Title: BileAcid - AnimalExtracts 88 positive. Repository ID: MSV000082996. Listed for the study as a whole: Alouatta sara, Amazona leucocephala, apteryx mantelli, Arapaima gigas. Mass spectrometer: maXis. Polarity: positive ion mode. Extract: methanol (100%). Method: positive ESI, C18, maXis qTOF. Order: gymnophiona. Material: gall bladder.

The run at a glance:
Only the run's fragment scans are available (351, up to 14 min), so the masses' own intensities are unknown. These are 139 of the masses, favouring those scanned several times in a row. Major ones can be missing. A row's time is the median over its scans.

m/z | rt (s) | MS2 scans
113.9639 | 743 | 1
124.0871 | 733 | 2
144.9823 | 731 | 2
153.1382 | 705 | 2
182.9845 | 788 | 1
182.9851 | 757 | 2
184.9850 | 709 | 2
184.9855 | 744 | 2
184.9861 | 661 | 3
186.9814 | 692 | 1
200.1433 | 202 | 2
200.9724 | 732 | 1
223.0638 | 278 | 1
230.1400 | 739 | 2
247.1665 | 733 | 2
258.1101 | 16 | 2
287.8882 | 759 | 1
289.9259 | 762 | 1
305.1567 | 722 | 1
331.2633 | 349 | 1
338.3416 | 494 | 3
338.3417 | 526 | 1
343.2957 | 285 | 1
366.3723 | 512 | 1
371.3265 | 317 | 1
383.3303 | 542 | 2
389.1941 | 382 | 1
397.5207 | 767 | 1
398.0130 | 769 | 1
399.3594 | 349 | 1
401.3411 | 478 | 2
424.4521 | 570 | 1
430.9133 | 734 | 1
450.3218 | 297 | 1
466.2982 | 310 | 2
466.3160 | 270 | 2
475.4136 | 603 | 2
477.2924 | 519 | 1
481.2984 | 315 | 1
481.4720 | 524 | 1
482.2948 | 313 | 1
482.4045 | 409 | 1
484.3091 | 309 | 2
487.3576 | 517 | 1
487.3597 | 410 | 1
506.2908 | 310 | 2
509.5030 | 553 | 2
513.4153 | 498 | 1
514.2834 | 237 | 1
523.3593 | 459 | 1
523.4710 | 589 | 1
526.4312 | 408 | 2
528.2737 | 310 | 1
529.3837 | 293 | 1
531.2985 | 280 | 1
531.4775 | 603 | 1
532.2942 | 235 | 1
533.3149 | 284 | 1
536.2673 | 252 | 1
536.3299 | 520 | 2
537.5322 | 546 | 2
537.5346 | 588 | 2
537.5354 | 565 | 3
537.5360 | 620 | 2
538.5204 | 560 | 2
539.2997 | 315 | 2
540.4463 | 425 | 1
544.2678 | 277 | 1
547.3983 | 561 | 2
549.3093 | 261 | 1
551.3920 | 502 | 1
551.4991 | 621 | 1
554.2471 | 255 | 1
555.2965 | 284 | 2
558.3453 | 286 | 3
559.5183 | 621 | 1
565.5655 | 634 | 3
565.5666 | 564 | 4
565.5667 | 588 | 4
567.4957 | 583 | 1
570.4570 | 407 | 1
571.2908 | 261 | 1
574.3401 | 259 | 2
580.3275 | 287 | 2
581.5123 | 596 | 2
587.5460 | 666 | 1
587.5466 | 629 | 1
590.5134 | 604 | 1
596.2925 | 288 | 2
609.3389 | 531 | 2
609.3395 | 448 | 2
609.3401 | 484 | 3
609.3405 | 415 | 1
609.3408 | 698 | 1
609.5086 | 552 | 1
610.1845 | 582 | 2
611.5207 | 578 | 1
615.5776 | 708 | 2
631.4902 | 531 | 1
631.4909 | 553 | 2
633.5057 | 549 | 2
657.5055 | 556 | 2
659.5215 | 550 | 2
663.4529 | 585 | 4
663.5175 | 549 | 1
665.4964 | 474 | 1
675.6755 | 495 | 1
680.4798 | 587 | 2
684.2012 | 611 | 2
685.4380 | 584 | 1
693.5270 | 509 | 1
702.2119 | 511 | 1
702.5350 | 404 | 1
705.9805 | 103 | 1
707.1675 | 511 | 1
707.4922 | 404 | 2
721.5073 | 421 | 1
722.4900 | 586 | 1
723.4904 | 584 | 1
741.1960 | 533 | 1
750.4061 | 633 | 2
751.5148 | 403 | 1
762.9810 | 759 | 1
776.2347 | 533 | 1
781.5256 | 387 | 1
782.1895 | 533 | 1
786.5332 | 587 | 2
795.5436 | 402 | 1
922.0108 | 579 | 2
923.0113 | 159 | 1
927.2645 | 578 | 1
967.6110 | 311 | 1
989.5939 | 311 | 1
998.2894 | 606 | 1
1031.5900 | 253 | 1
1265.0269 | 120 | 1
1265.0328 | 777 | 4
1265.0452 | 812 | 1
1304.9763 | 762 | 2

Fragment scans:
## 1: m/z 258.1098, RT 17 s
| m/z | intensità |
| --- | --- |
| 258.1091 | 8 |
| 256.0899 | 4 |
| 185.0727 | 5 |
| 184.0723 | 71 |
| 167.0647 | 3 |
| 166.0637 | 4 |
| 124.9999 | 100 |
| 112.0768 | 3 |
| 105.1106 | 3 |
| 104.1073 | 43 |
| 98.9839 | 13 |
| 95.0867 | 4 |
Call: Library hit: Glycero-3-phosphocholine; C8H20NO6P; [M+H]+; C[N+](C)(C)CCOP(=O)([O-])OCC(O)CO. Stereochemistry is not determined. (Glycerophospholipids).
Peak formulas, by exact mass: 98.9839: H4O4P+ | 104.1073: C5H14NO+ choline | 124.9999: C2H6O4P+ | 184.0723: C5H15NO4P+ phosphocholine head group | 258.1091: C8H21NO6P+ (precursor)

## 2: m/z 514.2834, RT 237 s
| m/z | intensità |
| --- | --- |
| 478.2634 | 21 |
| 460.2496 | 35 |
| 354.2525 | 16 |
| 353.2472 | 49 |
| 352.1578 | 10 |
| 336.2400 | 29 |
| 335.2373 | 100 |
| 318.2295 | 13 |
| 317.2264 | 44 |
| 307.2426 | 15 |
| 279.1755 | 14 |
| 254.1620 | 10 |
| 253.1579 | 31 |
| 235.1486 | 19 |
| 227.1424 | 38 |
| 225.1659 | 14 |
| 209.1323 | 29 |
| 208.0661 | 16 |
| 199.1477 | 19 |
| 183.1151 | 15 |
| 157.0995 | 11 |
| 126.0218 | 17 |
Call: Tentatively 7-oxo-taurodeoxycholate, CC(CCC(=O)NCCS(=O)(=O)O)C1CCC2C3C(=O)CC4CC(O)CCC4(C)C3CC(O)C12C (C26H43NO7S, [M+H]+). Likely class: Steroids and steroid derivatives.
Peak formulas, by exact mass: 126.0218: C2H8NO3S+ | 199.1477: C15H19+ | 209.1323: C16H17+ | 227.1424: C16H19O+ | 235.1486: C18H19+ | 253.1579: C18H21O+ | 307.2426: C23H31+ | 317.2264: C24H29+ | 335.2373: C24H31O+ | 352.1578: C18H26NO4S+ | 353.2472: C24H33O2+ | 460.2496: C26H38NO4S+ | 478.2634: C26H40NO5S+
Chance of each structure for C26H43NO7S [M+H]+: 7-oxo-taurodeoxycholate, CC(CCC(=O)NCCS(=O)(=O)O)C1CCC2C3C(=O)CC4CC(O)CCC4(C)C3CC(O)C12C 0.69 | other 0.31

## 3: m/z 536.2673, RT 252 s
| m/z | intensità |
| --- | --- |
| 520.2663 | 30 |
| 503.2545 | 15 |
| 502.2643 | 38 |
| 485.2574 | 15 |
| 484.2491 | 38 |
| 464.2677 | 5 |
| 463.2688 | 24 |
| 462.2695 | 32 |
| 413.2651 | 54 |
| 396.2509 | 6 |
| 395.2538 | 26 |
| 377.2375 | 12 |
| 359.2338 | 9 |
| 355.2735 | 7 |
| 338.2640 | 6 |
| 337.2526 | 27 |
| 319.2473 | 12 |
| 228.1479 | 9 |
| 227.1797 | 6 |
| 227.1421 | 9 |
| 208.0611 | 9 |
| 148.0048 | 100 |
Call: Tentatively CC(CCC(=O)NCCS(=O)(=O)O)C1CCC2C3C(O)CC4CC(O)CCC4(C)C3CC(=O)C12C or a related isomer (C26H43NO7S, [M+Na]+).
Peak formulas, by exact mass: 148.0048: C2H7NNaO3S+ | 208.0611: C10H10NO4+ | 227.1421: C16H19O+ | 227.1797: C17H23+ | 319.2473: C17H35O5+ | 377.2375: C22H35NO2S+• | 395.2538: C24H36NaO3+ | 396.2509: C23H35NNaO3+ | 413.2651: C24H38NaO4+ | 463.2688: C26H39O7+ | 464.2677: C22H42NO7S+ | 485.2574: C25H41O7S+

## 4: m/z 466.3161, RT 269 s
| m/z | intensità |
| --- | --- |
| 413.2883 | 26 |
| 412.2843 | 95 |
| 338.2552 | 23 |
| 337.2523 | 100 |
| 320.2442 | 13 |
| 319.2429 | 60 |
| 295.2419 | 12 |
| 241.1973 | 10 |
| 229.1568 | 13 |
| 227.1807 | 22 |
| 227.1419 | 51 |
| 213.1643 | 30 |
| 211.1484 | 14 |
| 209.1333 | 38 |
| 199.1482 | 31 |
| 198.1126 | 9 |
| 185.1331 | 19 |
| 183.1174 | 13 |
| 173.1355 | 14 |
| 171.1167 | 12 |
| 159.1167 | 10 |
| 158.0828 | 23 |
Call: Level 3: C26H43NO6 | [M+H]+ | glycocholic acid or isomer | CC(CCC(=O)NCC(=O)O)C1CCC2C3C(O)CC4CC(O)CCC4(C)C3CC(O)C12C Could also be glycohyocholic acid (CC(CCC(=O)NCC(=O)O)C1CCC2C3C(O)C(O)C4CC(O)CCC4(C)C3CCC12C). Class: Steroids and steroid derivatives.
Peak formulas, by exact mass: 159.1167: C12H15+ | 171.1167: C13H15+ | 183.1174: C14H15+ | 185.1331: C14H17+ | 199.1482: C15H19+ | 209.1333: C16H17+ | 211.1484: C16H19+ | 213.1643: C16H21+ | 319.2429: C24H31+ | 337.2523: C24H33O+ | 412.2843: C26H38NO3+

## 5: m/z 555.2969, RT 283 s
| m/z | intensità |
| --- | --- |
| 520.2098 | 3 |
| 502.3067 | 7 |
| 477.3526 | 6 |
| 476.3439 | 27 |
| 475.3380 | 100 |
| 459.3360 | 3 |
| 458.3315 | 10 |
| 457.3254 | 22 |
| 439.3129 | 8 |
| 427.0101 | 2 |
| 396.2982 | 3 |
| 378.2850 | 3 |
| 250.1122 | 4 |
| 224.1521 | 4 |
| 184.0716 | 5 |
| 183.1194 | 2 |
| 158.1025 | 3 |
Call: Level 2: C27H48O8S | [M+Na]+ | CC(CCCC(C)(O)COS(=O)(=O)O)C1CCC2C3C(O)CC4CC(O)CCC4(C)C3CC(O)C12C. Class: Lipids and lipid-like molecules / Steroids and steroid derivatives.
Peak formulas, by exact mass: 475.3380: C27H48NaO5+

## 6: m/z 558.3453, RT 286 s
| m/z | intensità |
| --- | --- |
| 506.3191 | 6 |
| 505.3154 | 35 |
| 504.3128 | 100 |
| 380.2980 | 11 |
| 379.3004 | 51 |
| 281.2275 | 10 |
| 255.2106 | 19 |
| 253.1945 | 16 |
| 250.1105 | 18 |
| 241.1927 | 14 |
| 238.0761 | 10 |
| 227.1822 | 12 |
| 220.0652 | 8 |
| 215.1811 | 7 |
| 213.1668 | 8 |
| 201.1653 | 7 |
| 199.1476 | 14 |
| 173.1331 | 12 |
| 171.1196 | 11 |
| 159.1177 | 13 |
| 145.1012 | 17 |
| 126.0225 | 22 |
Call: Tentatively CC(CCCC(C)C1CCC2C3C(O)CC4CC(O)CCC4(C)C3CC(O)C12C)C(=O)NCCS(=O)(=O)O or a related isomer (C29H51NO7S, [M+H]+). Likely class: Steroids and steroid derivatives.
Peak formulas, by exact mass: 126.0225: C2H8NO3S+ | 145.1012: C11H13+ | 159.1177: C12H15+ | 171.1196: C10H19S+ | 173.1331: C13H17+ | 199.1476: C15H19+ | 213.1668: C13H25S+ | 227.1822: C14H27S+ | 250.1105: C10H20NO4S+ | 253.1945: C19H25+ | 255.2106: C19H27+ | 379.3004: C27H39O+ | 380.2980: C23H42NOS+ | 504.3128: C29H46NO4S+
Chance of each structure for C29H51NO7S [M+H]+: CC(CCCC(C)C1CCC2C3C(O)CC4CC(O)CCC4(C)C3CC(O)C12C)C(=O)NCCS(=O)(=O)O 0.27 | CC(CCCC(C)C1C(O)CC2C3C(O)CC4CC(O)CCC4(C)C3CCC21C)C(=O)NCCS(=O)(=O)O (in silico) 0.06 | CC(CCCC(C)C1CCC2C3C(O)CC4CC(O)CC(O)C4(C)C3CCC12C)C(=O)NCCS(=O)(=O)O 0.05 | other 0.62

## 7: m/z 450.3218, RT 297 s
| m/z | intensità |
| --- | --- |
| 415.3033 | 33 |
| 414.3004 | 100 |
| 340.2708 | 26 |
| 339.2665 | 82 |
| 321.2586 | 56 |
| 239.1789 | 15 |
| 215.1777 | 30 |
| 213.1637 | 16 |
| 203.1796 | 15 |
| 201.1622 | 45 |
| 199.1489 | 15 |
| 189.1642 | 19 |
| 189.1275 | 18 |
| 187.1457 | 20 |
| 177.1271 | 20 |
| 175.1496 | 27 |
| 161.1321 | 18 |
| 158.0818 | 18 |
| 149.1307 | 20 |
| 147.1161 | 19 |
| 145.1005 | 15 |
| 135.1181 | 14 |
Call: Likely Glycoursodeoxycholic acid, CC(CCC(=O)NCC(=O)O)C1CCC2C3C(O)CC4CC(O)CCC4(C)C3CCC12C (C26H43NO5, [M+H]+). Likely class: Steroids and steroid derivatives.
Peak formulas, by exact mass: 145.1005: C11H13+ | 147.1161: C11H15+ | 158.0818: C7H12NO3+ (*C(C)CCC(=O)NCC(=O)O) | 161.1321: C12H17+ | 177.1271: C12H17O+ | 189.1275: C13H17O+ | 189.1642: C14H21+ | 199.1489: C15H19+ | 203.1796: C15H23+ | 213.1637: C16H21+ | 239.1789: C18H23+ | 321.2586: C24H33+ | 414.3004: C26H40NO3+
Chance of each structure for C26H43NO5 [M+H]+: Glycoursodeoxycholic acid, CC(CCC(=O)NCC(=O)O)C1CCC2C3C(O)CC4CC(O)CCC4(C)C3CCC12C 0.82 | glycodeoxycholic acid, CC(CCC(=O)NCC(=O)O)C1CCC2C3CCC4CC(O)CCC4(C)C3CC(O)C12C 0.03 | other 0.15

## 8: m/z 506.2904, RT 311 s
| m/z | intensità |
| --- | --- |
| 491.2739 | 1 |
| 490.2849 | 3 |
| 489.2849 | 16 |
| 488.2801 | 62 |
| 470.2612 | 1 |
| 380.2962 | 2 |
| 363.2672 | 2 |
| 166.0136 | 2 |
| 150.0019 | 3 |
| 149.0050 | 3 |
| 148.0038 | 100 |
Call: [M+Na]+ of Taurolithocholic acid (C26H45NO5S); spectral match. C(CS(=O)(=O)O)NC(=O)CCC(C)C1CCC2C3CCC4CC(O)CCC4(C)C3CCC12C The isomer CC(CCC(=O)NCCS(=O)(=O)O)C1CCC2C3CCC4CCCCC4(C)C3CC(O)C12C fits about as well. (Steroids and steroid derivatives).
Peak formulas, by exact mass: 488.2801: C26H43NNaO4S+

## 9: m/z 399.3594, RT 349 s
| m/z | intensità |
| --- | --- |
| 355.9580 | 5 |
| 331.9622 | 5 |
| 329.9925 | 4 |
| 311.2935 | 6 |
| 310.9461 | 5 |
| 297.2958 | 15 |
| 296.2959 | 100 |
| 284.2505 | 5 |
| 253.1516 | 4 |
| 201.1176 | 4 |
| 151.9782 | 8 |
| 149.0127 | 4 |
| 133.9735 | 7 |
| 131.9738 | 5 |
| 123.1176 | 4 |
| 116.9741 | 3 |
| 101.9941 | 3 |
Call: Likely pendecamaine, CCCCCCCCCCCCCCCC(=O)NCCC[N+](C)(C)CC(=O)[O-] or a close isomer (C23H46N2O3, [M+H]+).
Peak formulas, by exact mass: 296.2959: C19H38NO+ | 311.2935: C20H39O2+

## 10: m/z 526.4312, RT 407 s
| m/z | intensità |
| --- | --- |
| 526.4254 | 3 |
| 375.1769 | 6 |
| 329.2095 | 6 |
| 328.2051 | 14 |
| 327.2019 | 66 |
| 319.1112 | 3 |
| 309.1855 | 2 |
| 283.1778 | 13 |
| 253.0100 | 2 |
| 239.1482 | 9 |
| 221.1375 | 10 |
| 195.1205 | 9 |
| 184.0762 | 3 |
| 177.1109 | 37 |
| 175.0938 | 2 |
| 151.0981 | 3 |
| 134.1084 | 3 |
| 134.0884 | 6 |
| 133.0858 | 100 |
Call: Ion C27H60NO8+, likely [M+NH4]+ of C27H56O8; structure open. Likely class: Organooxygen compounds.
Peak formulas, by exact mass: 239.1482: C10H23O6+ | 327.2019: C14H31O8+ | 526.4254: C27H60NO8+ (precursor)
Chance of each structure for C27H56O8 [M+NH4]+: CCCCCCCCCCCCCOCCOCCOCCOCCOCCOCCOCCO 0.17 | CCCCCCCCCCCC(C)OCCOCCOCCOCCOCCOCCOCCO (in silico) 0.09 | other 0.74

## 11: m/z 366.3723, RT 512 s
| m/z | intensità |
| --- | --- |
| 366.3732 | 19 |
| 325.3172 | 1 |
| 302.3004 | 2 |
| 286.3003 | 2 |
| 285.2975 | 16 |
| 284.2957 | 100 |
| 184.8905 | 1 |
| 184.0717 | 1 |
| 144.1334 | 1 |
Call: Tentatively N-cyclohexyloctadecanamide, CCCCCCCCCCCCCCCCCC(=O)NC1CCCCC1 or a related isomer (C24H47NO, [M+H]+). This scan alone may not settle the call.
Peak formulas, by exact mass: 284.2957: C18H38NO+ | 366.3732: C24H48NO+ (precursor)

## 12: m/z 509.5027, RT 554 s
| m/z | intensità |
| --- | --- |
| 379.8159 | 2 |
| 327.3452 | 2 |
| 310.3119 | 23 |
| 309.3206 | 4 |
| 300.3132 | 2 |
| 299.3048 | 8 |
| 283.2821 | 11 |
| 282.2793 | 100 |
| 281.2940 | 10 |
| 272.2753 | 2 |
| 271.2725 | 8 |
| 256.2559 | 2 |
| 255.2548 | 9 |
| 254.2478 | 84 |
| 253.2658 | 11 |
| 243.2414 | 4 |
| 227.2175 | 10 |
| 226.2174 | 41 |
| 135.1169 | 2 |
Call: Tentatively N-[2-(tetradecanoylamino)ethyl]hexadecanamide, CCCCCCCCCCCCCCCC(=O)NCCNC(=O)CCCCCCCCCCCCC or a related isomer (C32H64N2O2, [M+H]+). Likely class: Fatty Acyls.
Peak formulas, by exact mass: 254.2478: C16H32NO+ | 281.2940: C18H37N2+ | 282.2793: C18H36NO+ | 299.3048: C18H39N2O+

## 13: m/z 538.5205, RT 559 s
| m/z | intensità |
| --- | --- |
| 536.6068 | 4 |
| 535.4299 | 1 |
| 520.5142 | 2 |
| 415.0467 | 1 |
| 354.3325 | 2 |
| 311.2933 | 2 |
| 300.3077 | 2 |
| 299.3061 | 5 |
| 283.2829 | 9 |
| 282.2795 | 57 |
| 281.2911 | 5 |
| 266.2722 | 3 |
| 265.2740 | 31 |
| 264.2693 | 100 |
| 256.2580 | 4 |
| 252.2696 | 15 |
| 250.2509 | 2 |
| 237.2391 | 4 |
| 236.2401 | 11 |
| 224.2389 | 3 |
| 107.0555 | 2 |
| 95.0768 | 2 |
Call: ceramide; Cer 18:1;O2/16:0; C34H67NO3; [M+H]+.
Peak formulas, by exact mass: 264.2693: C18H34N+ | 282.2795: C18H36NO+

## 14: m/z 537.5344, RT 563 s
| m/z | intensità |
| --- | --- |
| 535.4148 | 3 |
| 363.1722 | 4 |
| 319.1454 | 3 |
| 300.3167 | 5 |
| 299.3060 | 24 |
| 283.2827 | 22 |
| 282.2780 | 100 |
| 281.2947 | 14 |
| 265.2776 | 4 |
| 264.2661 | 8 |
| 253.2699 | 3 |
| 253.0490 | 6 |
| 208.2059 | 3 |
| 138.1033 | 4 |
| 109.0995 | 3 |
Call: Ion C34H69N2O2+, likely [M+H]+ of C34H68N2O2; structure open. Likely class: Fatty Acyls.
Peak formulas, by exact mass: 281.2947: C18H37N2+ | 282.2780: C18H36NO+ | 299.3060: C18H39N2O+
Chance of each structure for C34H68N2O2 [M+H]+: N-[2-(hexadecanoylamino)ethyl]hexadecanamide, CCCCCCCCCCCCCCCC(=O)NCCNC(=O)CCCCCCCCCCCCCCC 0.63 | other 0.37

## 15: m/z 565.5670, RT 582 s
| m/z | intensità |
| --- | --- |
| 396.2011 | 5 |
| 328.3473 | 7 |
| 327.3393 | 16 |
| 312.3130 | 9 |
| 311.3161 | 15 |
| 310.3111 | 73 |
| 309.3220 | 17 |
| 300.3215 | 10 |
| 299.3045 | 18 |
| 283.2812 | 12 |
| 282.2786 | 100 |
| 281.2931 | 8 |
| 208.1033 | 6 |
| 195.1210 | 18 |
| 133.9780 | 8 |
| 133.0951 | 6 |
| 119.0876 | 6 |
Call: Likely N-[2-(hexadecanoylamino)ethyl]octadecanamide, CCCCCCCCCCCCCCCCCC(=O)NCCNC(=O)CCCCCCCCCCCCCCC or a close isomer (C36H72N2O2, [M+H]+). Likely class: Fatty Acyls. This scan alone may not settle the call.
Peak formulas, by exact mass: 282.2786: C18H36NO+ | 299.3045: C18H39N2O+ | 310.3111: C20H40NO+

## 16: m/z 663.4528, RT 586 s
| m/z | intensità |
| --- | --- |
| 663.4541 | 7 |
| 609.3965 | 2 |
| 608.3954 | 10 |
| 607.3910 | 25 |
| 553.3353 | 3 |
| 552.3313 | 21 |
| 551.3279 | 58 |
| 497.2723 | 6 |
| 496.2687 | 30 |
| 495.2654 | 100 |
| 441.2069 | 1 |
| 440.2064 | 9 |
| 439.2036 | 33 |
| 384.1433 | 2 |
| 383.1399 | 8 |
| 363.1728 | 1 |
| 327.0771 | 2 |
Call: Neutral formula C42H63O4P ([M+H]+); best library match Tris(2,4-di-tert-butylphenyl)phosphate, SMILES CC(C)(C)c1ccc(OP(=O)(Oc2ccc(C(C)(C)C)cc2C(C)(C)C)Oc2ccc(C(C)(C)C)cc2C(C)(C)C)c(C(C)(C)C)c1. Compound class: Organic acids and derivatives > Organic phosphoric acids and derivatives.
Peak formulas, by exact mass: 327.0771: C18H16O4P+ | 383.1399: C22H24O4P+ | 439.2036: C26H32O4P+ | 495.2654: C30H40O4P+ | 551.3279: C34H48O4P+ | 607.3910: C38H56O4P+ | 663.4541: C42H64O4P+ (precursor)

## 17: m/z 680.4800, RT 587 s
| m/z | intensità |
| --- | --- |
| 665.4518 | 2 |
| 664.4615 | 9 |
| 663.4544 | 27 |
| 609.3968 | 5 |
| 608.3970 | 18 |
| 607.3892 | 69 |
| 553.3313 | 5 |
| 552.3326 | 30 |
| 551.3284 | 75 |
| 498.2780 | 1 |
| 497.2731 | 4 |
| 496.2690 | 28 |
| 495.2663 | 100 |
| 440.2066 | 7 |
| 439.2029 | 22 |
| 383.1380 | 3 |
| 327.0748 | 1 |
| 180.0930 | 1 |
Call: Appears at about the same time as scan 16, and together they fit one molecule, C42H63O4P, as [M+H]+ there and [M+NH4]+ here. Likely Tris(2,4-di-tert-butylphenyl)phosphate, CC(C)(C)c1ccc(OP(=O)(Oc2ccc(C(C)(C)C)cc2C(C)(C)C)Oc2ccc(C(C)(C)C)cc2C(C)(C)C)c(C(C)(C)C)c1 (C42H63O4P, [M+NH4]+). Likely class: Organic phosphoric acids and derivatives.
Peak formulas, by exact mass: 439.2029: C26H32O4P+ | 495.2663: C30H40O4P+ | 551.3284: C34H48O4P+ | 607.3892: C38H56O4P+ | 608.3970: C38H57O4P+• | 663.4544: C42H64O4P+
Chance of each structure for C42H63O4P [M+NH4]+: Tris(2,4-di-tert-butylphenyl)phosphate, CC(C)(C)c1ccc(OP(=O)(Oc2ccc(C(C)(C)C)cc2C(C)(C)C)Oc2ccc(C(C)(C)C)cc2C(C)(C)C)c(C(C)(C)C)c1 0.80 | other 0.20

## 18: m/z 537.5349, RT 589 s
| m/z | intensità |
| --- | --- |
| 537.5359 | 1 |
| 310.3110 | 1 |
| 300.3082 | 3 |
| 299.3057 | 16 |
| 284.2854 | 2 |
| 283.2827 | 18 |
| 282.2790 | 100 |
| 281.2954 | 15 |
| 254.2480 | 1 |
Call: Tentatively N-[2-(hexadecanoylamino)ethyl]hexadecanamide, CCCCCCCCCCCCCCCC(=O)NCCNC(=O)CCCCCCCCCCCCCCC or a related isomer (C34H68N2O2, [M+H]+). Likely class: Fatty Acyls.
Peak formulas, by exact mass: 281.2954: C18H37N2+ | 282.2790: C18H36NO+ | 299.3057: C18H39N2O+ | 537.5359: C34H69N2O2+ (precursor)

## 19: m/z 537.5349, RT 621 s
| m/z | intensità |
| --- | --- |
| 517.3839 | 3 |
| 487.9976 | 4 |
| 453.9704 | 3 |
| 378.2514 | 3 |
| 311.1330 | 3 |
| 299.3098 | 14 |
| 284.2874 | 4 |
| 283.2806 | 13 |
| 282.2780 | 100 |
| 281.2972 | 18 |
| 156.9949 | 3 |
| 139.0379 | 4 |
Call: Tentatively N-[2-(hexadecanoylamino)ethyl]hexadecanamide, CCCCCCCCCCCCCCCC(=O)NCCNC(=O)CCCCCCCCCCCCCCC or a related isomer (C34H68N2O2, [M+H]+). Likely class: Fatty Acyls. This scan alone may not settle the call.
Peak formulas, by exact mass: 282.2780: C18H36NO+

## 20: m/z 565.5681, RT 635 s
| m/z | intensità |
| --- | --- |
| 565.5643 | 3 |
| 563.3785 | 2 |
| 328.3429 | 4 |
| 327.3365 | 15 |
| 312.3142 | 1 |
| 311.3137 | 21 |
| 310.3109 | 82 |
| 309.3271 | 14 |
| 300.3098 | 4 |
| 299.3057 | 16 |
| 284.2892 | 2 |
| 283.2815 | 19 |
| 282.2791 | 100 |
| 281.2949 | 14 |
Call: Likely N-[2-(hexadecanoylamino)ethyl]octadecanamide, CCCCCCCCCCCCCCCCCC(=O)NCCNC(=O)CCCCCCCCCCCCCCC or a close isomer (C36H72N2O2, [M+H]+). Likely class: Fatty Acyls.
Peak formulas, by exact mass: 281.2949: C18H37N2+ | 282.2791: C18H36NO+ | 299.3057: C18H39N2O+ | 309.3271: C20H41N2+ | 310.3109: C20H40NO+ | 327.3365: C20H43N2O+ | 565.5643: C36H73N2O2+ (precursor)

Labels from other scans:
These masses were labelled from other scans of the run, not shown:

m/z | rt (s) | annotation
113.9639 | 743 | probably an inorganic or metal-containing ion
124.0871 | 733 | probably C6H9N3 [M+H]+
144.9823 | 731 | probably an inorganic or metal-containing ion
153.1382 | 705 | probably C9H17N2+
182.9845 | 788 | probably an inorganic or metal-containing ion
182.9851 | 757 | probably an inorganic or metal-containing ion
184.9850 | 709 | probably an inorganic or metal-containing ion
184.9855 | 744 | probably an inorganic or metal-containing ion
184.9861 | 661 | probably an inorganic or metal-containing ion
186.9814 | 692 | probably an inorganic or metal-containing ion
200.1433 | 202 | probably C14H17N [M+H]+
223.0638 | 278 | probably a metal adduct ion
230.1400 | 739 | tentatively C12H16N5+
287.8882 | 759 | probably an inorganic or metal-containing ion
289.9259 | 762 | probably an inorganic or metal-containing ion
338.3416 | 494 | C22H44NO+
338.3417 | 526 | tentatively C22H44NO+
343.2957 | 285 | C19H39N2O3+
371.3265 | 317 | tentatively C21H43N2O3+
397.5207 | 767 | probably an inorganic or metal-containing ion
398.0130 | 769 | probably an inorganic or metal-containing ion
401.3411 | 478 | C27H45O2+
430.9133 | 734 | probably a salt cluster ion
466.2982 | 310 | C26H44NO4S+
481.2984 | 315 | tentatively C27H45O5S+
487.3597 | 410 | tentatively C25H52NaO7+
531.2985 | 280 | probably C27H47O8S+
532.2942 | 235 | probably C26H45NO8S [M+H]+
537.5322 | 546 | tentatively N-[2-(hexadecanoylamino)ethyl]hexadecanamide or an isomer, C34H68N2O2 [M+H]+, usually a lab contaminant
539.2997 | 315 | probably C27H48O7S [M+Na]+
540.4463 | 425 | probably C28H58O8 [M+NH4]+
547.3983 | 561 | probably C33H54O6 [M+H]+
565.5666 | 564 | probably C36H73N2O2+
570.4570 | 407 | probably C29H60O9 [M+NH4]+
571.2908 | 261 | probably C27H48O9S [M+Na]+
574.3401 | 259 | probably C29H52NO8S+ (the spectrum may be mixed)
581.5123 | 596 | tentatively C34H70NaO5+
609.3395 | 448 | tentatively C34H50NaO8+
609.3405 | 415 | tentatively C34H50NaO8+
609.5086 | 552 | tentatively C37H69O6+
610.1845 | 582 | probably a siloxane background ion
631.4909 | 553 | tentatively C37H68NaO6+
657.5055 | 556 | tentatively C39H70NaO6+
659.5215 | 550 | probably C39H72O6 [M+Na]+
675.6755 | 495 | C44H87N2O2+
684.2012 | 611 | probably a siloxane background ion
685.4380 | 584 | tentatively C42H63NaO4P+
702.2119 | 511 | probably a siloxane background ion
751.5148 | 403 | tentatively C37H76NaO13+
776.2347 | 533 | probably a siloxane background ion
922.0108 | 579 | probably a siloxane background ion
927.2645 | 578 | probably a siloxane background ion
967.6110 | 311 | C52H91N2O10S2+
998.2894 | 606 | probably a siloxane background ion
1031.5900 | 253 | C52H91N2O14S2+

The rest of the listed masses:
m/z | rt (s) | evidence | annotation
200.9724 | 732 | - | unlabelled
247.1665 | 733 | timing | probably [2M+H]+ of the molecule that gives 124.0871 (C6H9N3)
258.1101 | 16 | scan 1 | putatively Glycero-3-phosphocholine, C8H20NO6P [M+H]+
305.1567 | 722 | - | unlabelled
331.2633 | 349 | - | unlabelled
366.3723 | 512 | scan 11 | tentatively N-cyclohexyloctadecanamide or an isomer, C24H47NO [M+H]+, usually a lab contaminant
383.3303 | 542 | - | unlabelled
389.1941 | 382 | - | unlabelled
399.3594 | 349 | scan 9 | likely pendecamaine or an isomer, C23H46N2O3 [M+H]+, usually a lab contaminant
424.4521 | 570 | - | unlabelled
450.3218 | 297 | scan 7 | likely Glycoursodeoxycholic acid, C26H43NO5 [M+H]+
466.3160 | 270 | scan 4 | tentatively glycocholic acid or an isomer, C26H43NO6 [M+H]+
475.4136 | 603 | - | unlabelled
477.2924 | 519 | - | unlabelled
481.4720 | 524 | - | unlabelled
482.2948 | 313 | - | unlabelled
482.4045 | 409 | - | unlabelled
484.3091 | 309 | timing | probably [M+H]+ of the molecule that gives 506.2908 (putatively Taurolithocholic acid or an isomer)
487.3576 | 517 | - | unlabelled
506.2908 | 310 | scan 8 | putatively Taurolithocholic acid or an isomer, C26H45NO5S [M+Na]+
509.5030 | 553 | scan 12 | tentatively N-[2-(tetradecanoylamino)ethyl]hexadecanamide or an isomer, C32H64N2O2 [M+H]+, usually a lab contaminant
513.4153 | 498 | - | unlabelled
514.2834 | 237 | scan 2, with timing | tentatively 7-oxo-taurodeoxycholate, C26H43NO7S [M+H]+, though it may just be [M+H-H2O]+ of the molecule that gives 532.2942 (C26H45NO8S)
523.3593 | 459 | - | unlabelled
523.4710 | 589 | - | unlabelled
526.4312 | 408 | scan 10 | probably C27H56O8 [M+NH4]+
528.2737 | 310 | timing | probably [M+2Na-H]+ of the molecule that gives 506.2908 (putatively Taurolithocholic acid or an isomer)
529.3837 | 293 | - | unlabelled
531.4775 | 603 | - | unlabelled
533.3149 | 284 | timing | probably [M+H]+ of the molecule that gives 555.2965 (C27H48O8S)
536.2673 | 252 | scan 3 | tentatively CC(CCC(=O)NCCS(=O)(=O)O)C1CCC2C3C(O)CC4CC(O)CCC4(C)C3CC(=O)C12C or an isomer, C26H43NO7S [M+Na]+
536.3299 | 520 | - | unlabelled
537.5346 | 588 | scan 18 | tentatively N-[2-(hexadecanoylamino)ethyl]hexadecanamide or an isomer, C34H68N2O2 [M+H]+, usually a lab contaminant
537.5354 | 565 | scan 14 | probably C34H68N2O2 [M+H]+
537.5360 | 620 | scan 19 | tentatively N-[2-(hexadecanoylamino)ethyl]hexadecanamide or an isomer, C34H68N2O2 [M+H]+, usually a lab contaminant
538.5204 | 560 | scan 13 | Cer 18:1;O2/16:0, C34H67NO3 [M+H]+
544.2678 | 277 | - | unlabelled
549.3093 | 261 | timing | probably [M+H]+ of the molecule that gives 571.2908 (C27H48O9S)
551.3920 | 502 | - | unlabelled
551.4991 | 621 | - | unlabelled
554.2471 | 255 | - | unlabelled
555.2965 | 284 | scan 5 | putatively CC(CCCC(C)(O)COS(=O)(=O)O)C1CCC2C3C(O)CC4CC(O)CCC4(C)C3CC(O)C12C, C27H48O8S [M+Na]+
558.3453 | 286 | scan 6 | tentatively CC(CCCC(C)C1CCC2C3C(O)CC4CC(O)CCC4(C)C3CC(O)C12C)C(=O)NCCS(=O)(=O)O or an isomer, C29H51NO7S [M+H]+
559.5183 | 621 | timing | probably [M+Na]+ of the molecule that gives 537.5360 (tentatively N-[2-(hexadecanoylamino)ethyl]hexadecanamide or an isomer), usually a lab contaminant
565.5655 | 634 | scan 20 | likely N-[2-(hexadecanoylamino)ethyl]octadecanamide or an isomer, C36H72N2O2 [M+H]+, usually a lab contaminant
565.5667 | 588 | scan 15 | likely N-[2-(hexadecanoylamino)ethyl]octadecanamide or an isomer, C36H72N2O2 [M+H]+, usually a lab contaminant
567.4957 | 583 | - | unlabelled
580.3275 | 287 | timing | probably [M+Na]+ of the molecule that gives 558.3453 (C29H51NO7S)
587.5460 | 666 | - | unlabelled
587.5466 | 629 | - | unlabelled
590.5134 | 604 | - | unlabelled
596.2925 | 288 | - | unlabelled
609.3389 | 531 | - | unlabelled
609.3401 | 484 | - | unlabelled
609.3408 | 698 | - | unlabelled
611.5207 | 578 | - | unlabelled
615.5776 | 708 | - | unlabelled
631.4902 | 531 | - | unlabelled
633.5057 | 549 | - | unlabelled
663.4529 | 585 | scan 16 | putatively Tris(2,4-di-tert-butylphenyl)phosphate, C42H63O4P [M+H]+, usually a lab contaminant
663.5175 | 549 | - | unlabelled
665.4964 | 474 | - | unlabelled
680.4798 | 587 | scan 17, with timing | probably [M+NH4]+ of the molecule that gives 663.4529 (putatively Tris(2,4-di-tert-butylphenyl)phosphate), usually a lab contaminant
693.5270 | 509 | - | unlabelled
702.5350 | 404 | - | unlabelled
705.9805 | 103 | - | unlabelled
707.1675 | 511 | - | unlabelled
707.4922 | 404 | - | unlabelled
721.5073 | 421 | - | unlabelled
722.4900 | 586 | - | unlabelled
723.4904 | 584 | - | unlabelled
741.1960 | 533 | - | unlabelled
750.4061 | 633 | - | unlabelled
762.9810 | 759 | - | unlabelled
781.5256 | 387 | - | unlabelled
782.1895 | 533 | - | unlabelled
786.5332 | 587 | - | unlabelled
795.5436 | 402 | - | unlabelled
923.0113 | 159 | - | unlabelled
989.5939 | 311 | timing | probably [2M+Na]+ of the molecule that gives 506.2908 (putatively Taurolithocholic acid or an isomer)
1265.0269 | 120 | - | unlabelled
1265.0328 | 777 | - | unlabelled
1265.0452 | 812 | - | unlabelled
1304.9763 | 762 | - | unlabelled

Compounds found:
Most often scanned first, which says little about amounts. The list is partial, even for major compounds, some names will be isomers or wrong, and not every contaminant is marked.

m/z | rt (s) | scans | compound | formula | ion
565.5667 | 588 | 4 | likely N-[2-(hexadecanoylamino)ethyl]octadecanamide or an isomer, usually a lab contaminant | C36H72N2O2 | [M+H]+
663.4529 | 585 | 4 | putatively Tris(2,4-di-tert-butylphenyl)phosphate, usually a lab contaminant | C42H63O4P | [M+H]+
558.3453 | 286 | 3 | tentatively CC(CCCC(C)C1CCC2C3C(O)CC4CC(O)CCC4(C)C3CC(O)C12C)C(=O)NCCS(=O)(=O)O or an isomer | C29H51NO7S | [M+H]+
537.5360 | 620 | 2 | tentatively N-[2-(hexadecanoylamino)ethyl]hexadecanamide or an isomer, usually a lab contaminant | C34H68N2O2 | [M+H]+
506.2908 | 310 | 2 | putatively Taurolithocholic acid or an isomer | C26H45NO5S | [M+Na]+
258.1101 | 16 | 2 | putatively Glycero-3-phosphocholine | C8H20NO6P | [M+H]+
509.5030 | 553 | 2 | tentatively N-[2-(tetradecanoylamino)ethyl]hexadecanamide or an isomer, usually a lab contaminant | C32H64N2O2 | [M+H]+
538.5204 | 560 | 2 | Cer 18:1;O2/16:0 | C34H67NO3 | [M+H]+
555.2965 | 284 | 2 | putatively CC(CCCC(C)(O)COS(=O)(=O)O)C1CCC2C3C(O)CC4CC(O)CCC4(C)C3CC(O)C12C | C27H48O8S | [M+Na]+
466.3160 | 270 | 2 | tentatively glycocholic acid or an isomer | C26H43NO6 | [M+H]+
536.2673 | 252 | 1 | tentatively CC(CCC(=O)NCCS(=O)(=O)O)C1CCC2C3C(O)CC4CC(O)CCC4(C)C3CC(=O)C12C or an isomer | C26H43NO7S | [M+Na]+
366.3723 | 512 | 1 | tentatively N-cyclohexyloctadecanamide or an isomer, usually a lab contaminant | C24H47NO | [M+H]+
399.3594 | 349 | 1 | likely pendecamaine or an isomer, usually a lab contaminant | C23H46N2O3 | [M+H]+
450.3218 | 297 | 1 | likely Glycoursodeoxycholic acid | C26H43NO5 | [M+H]+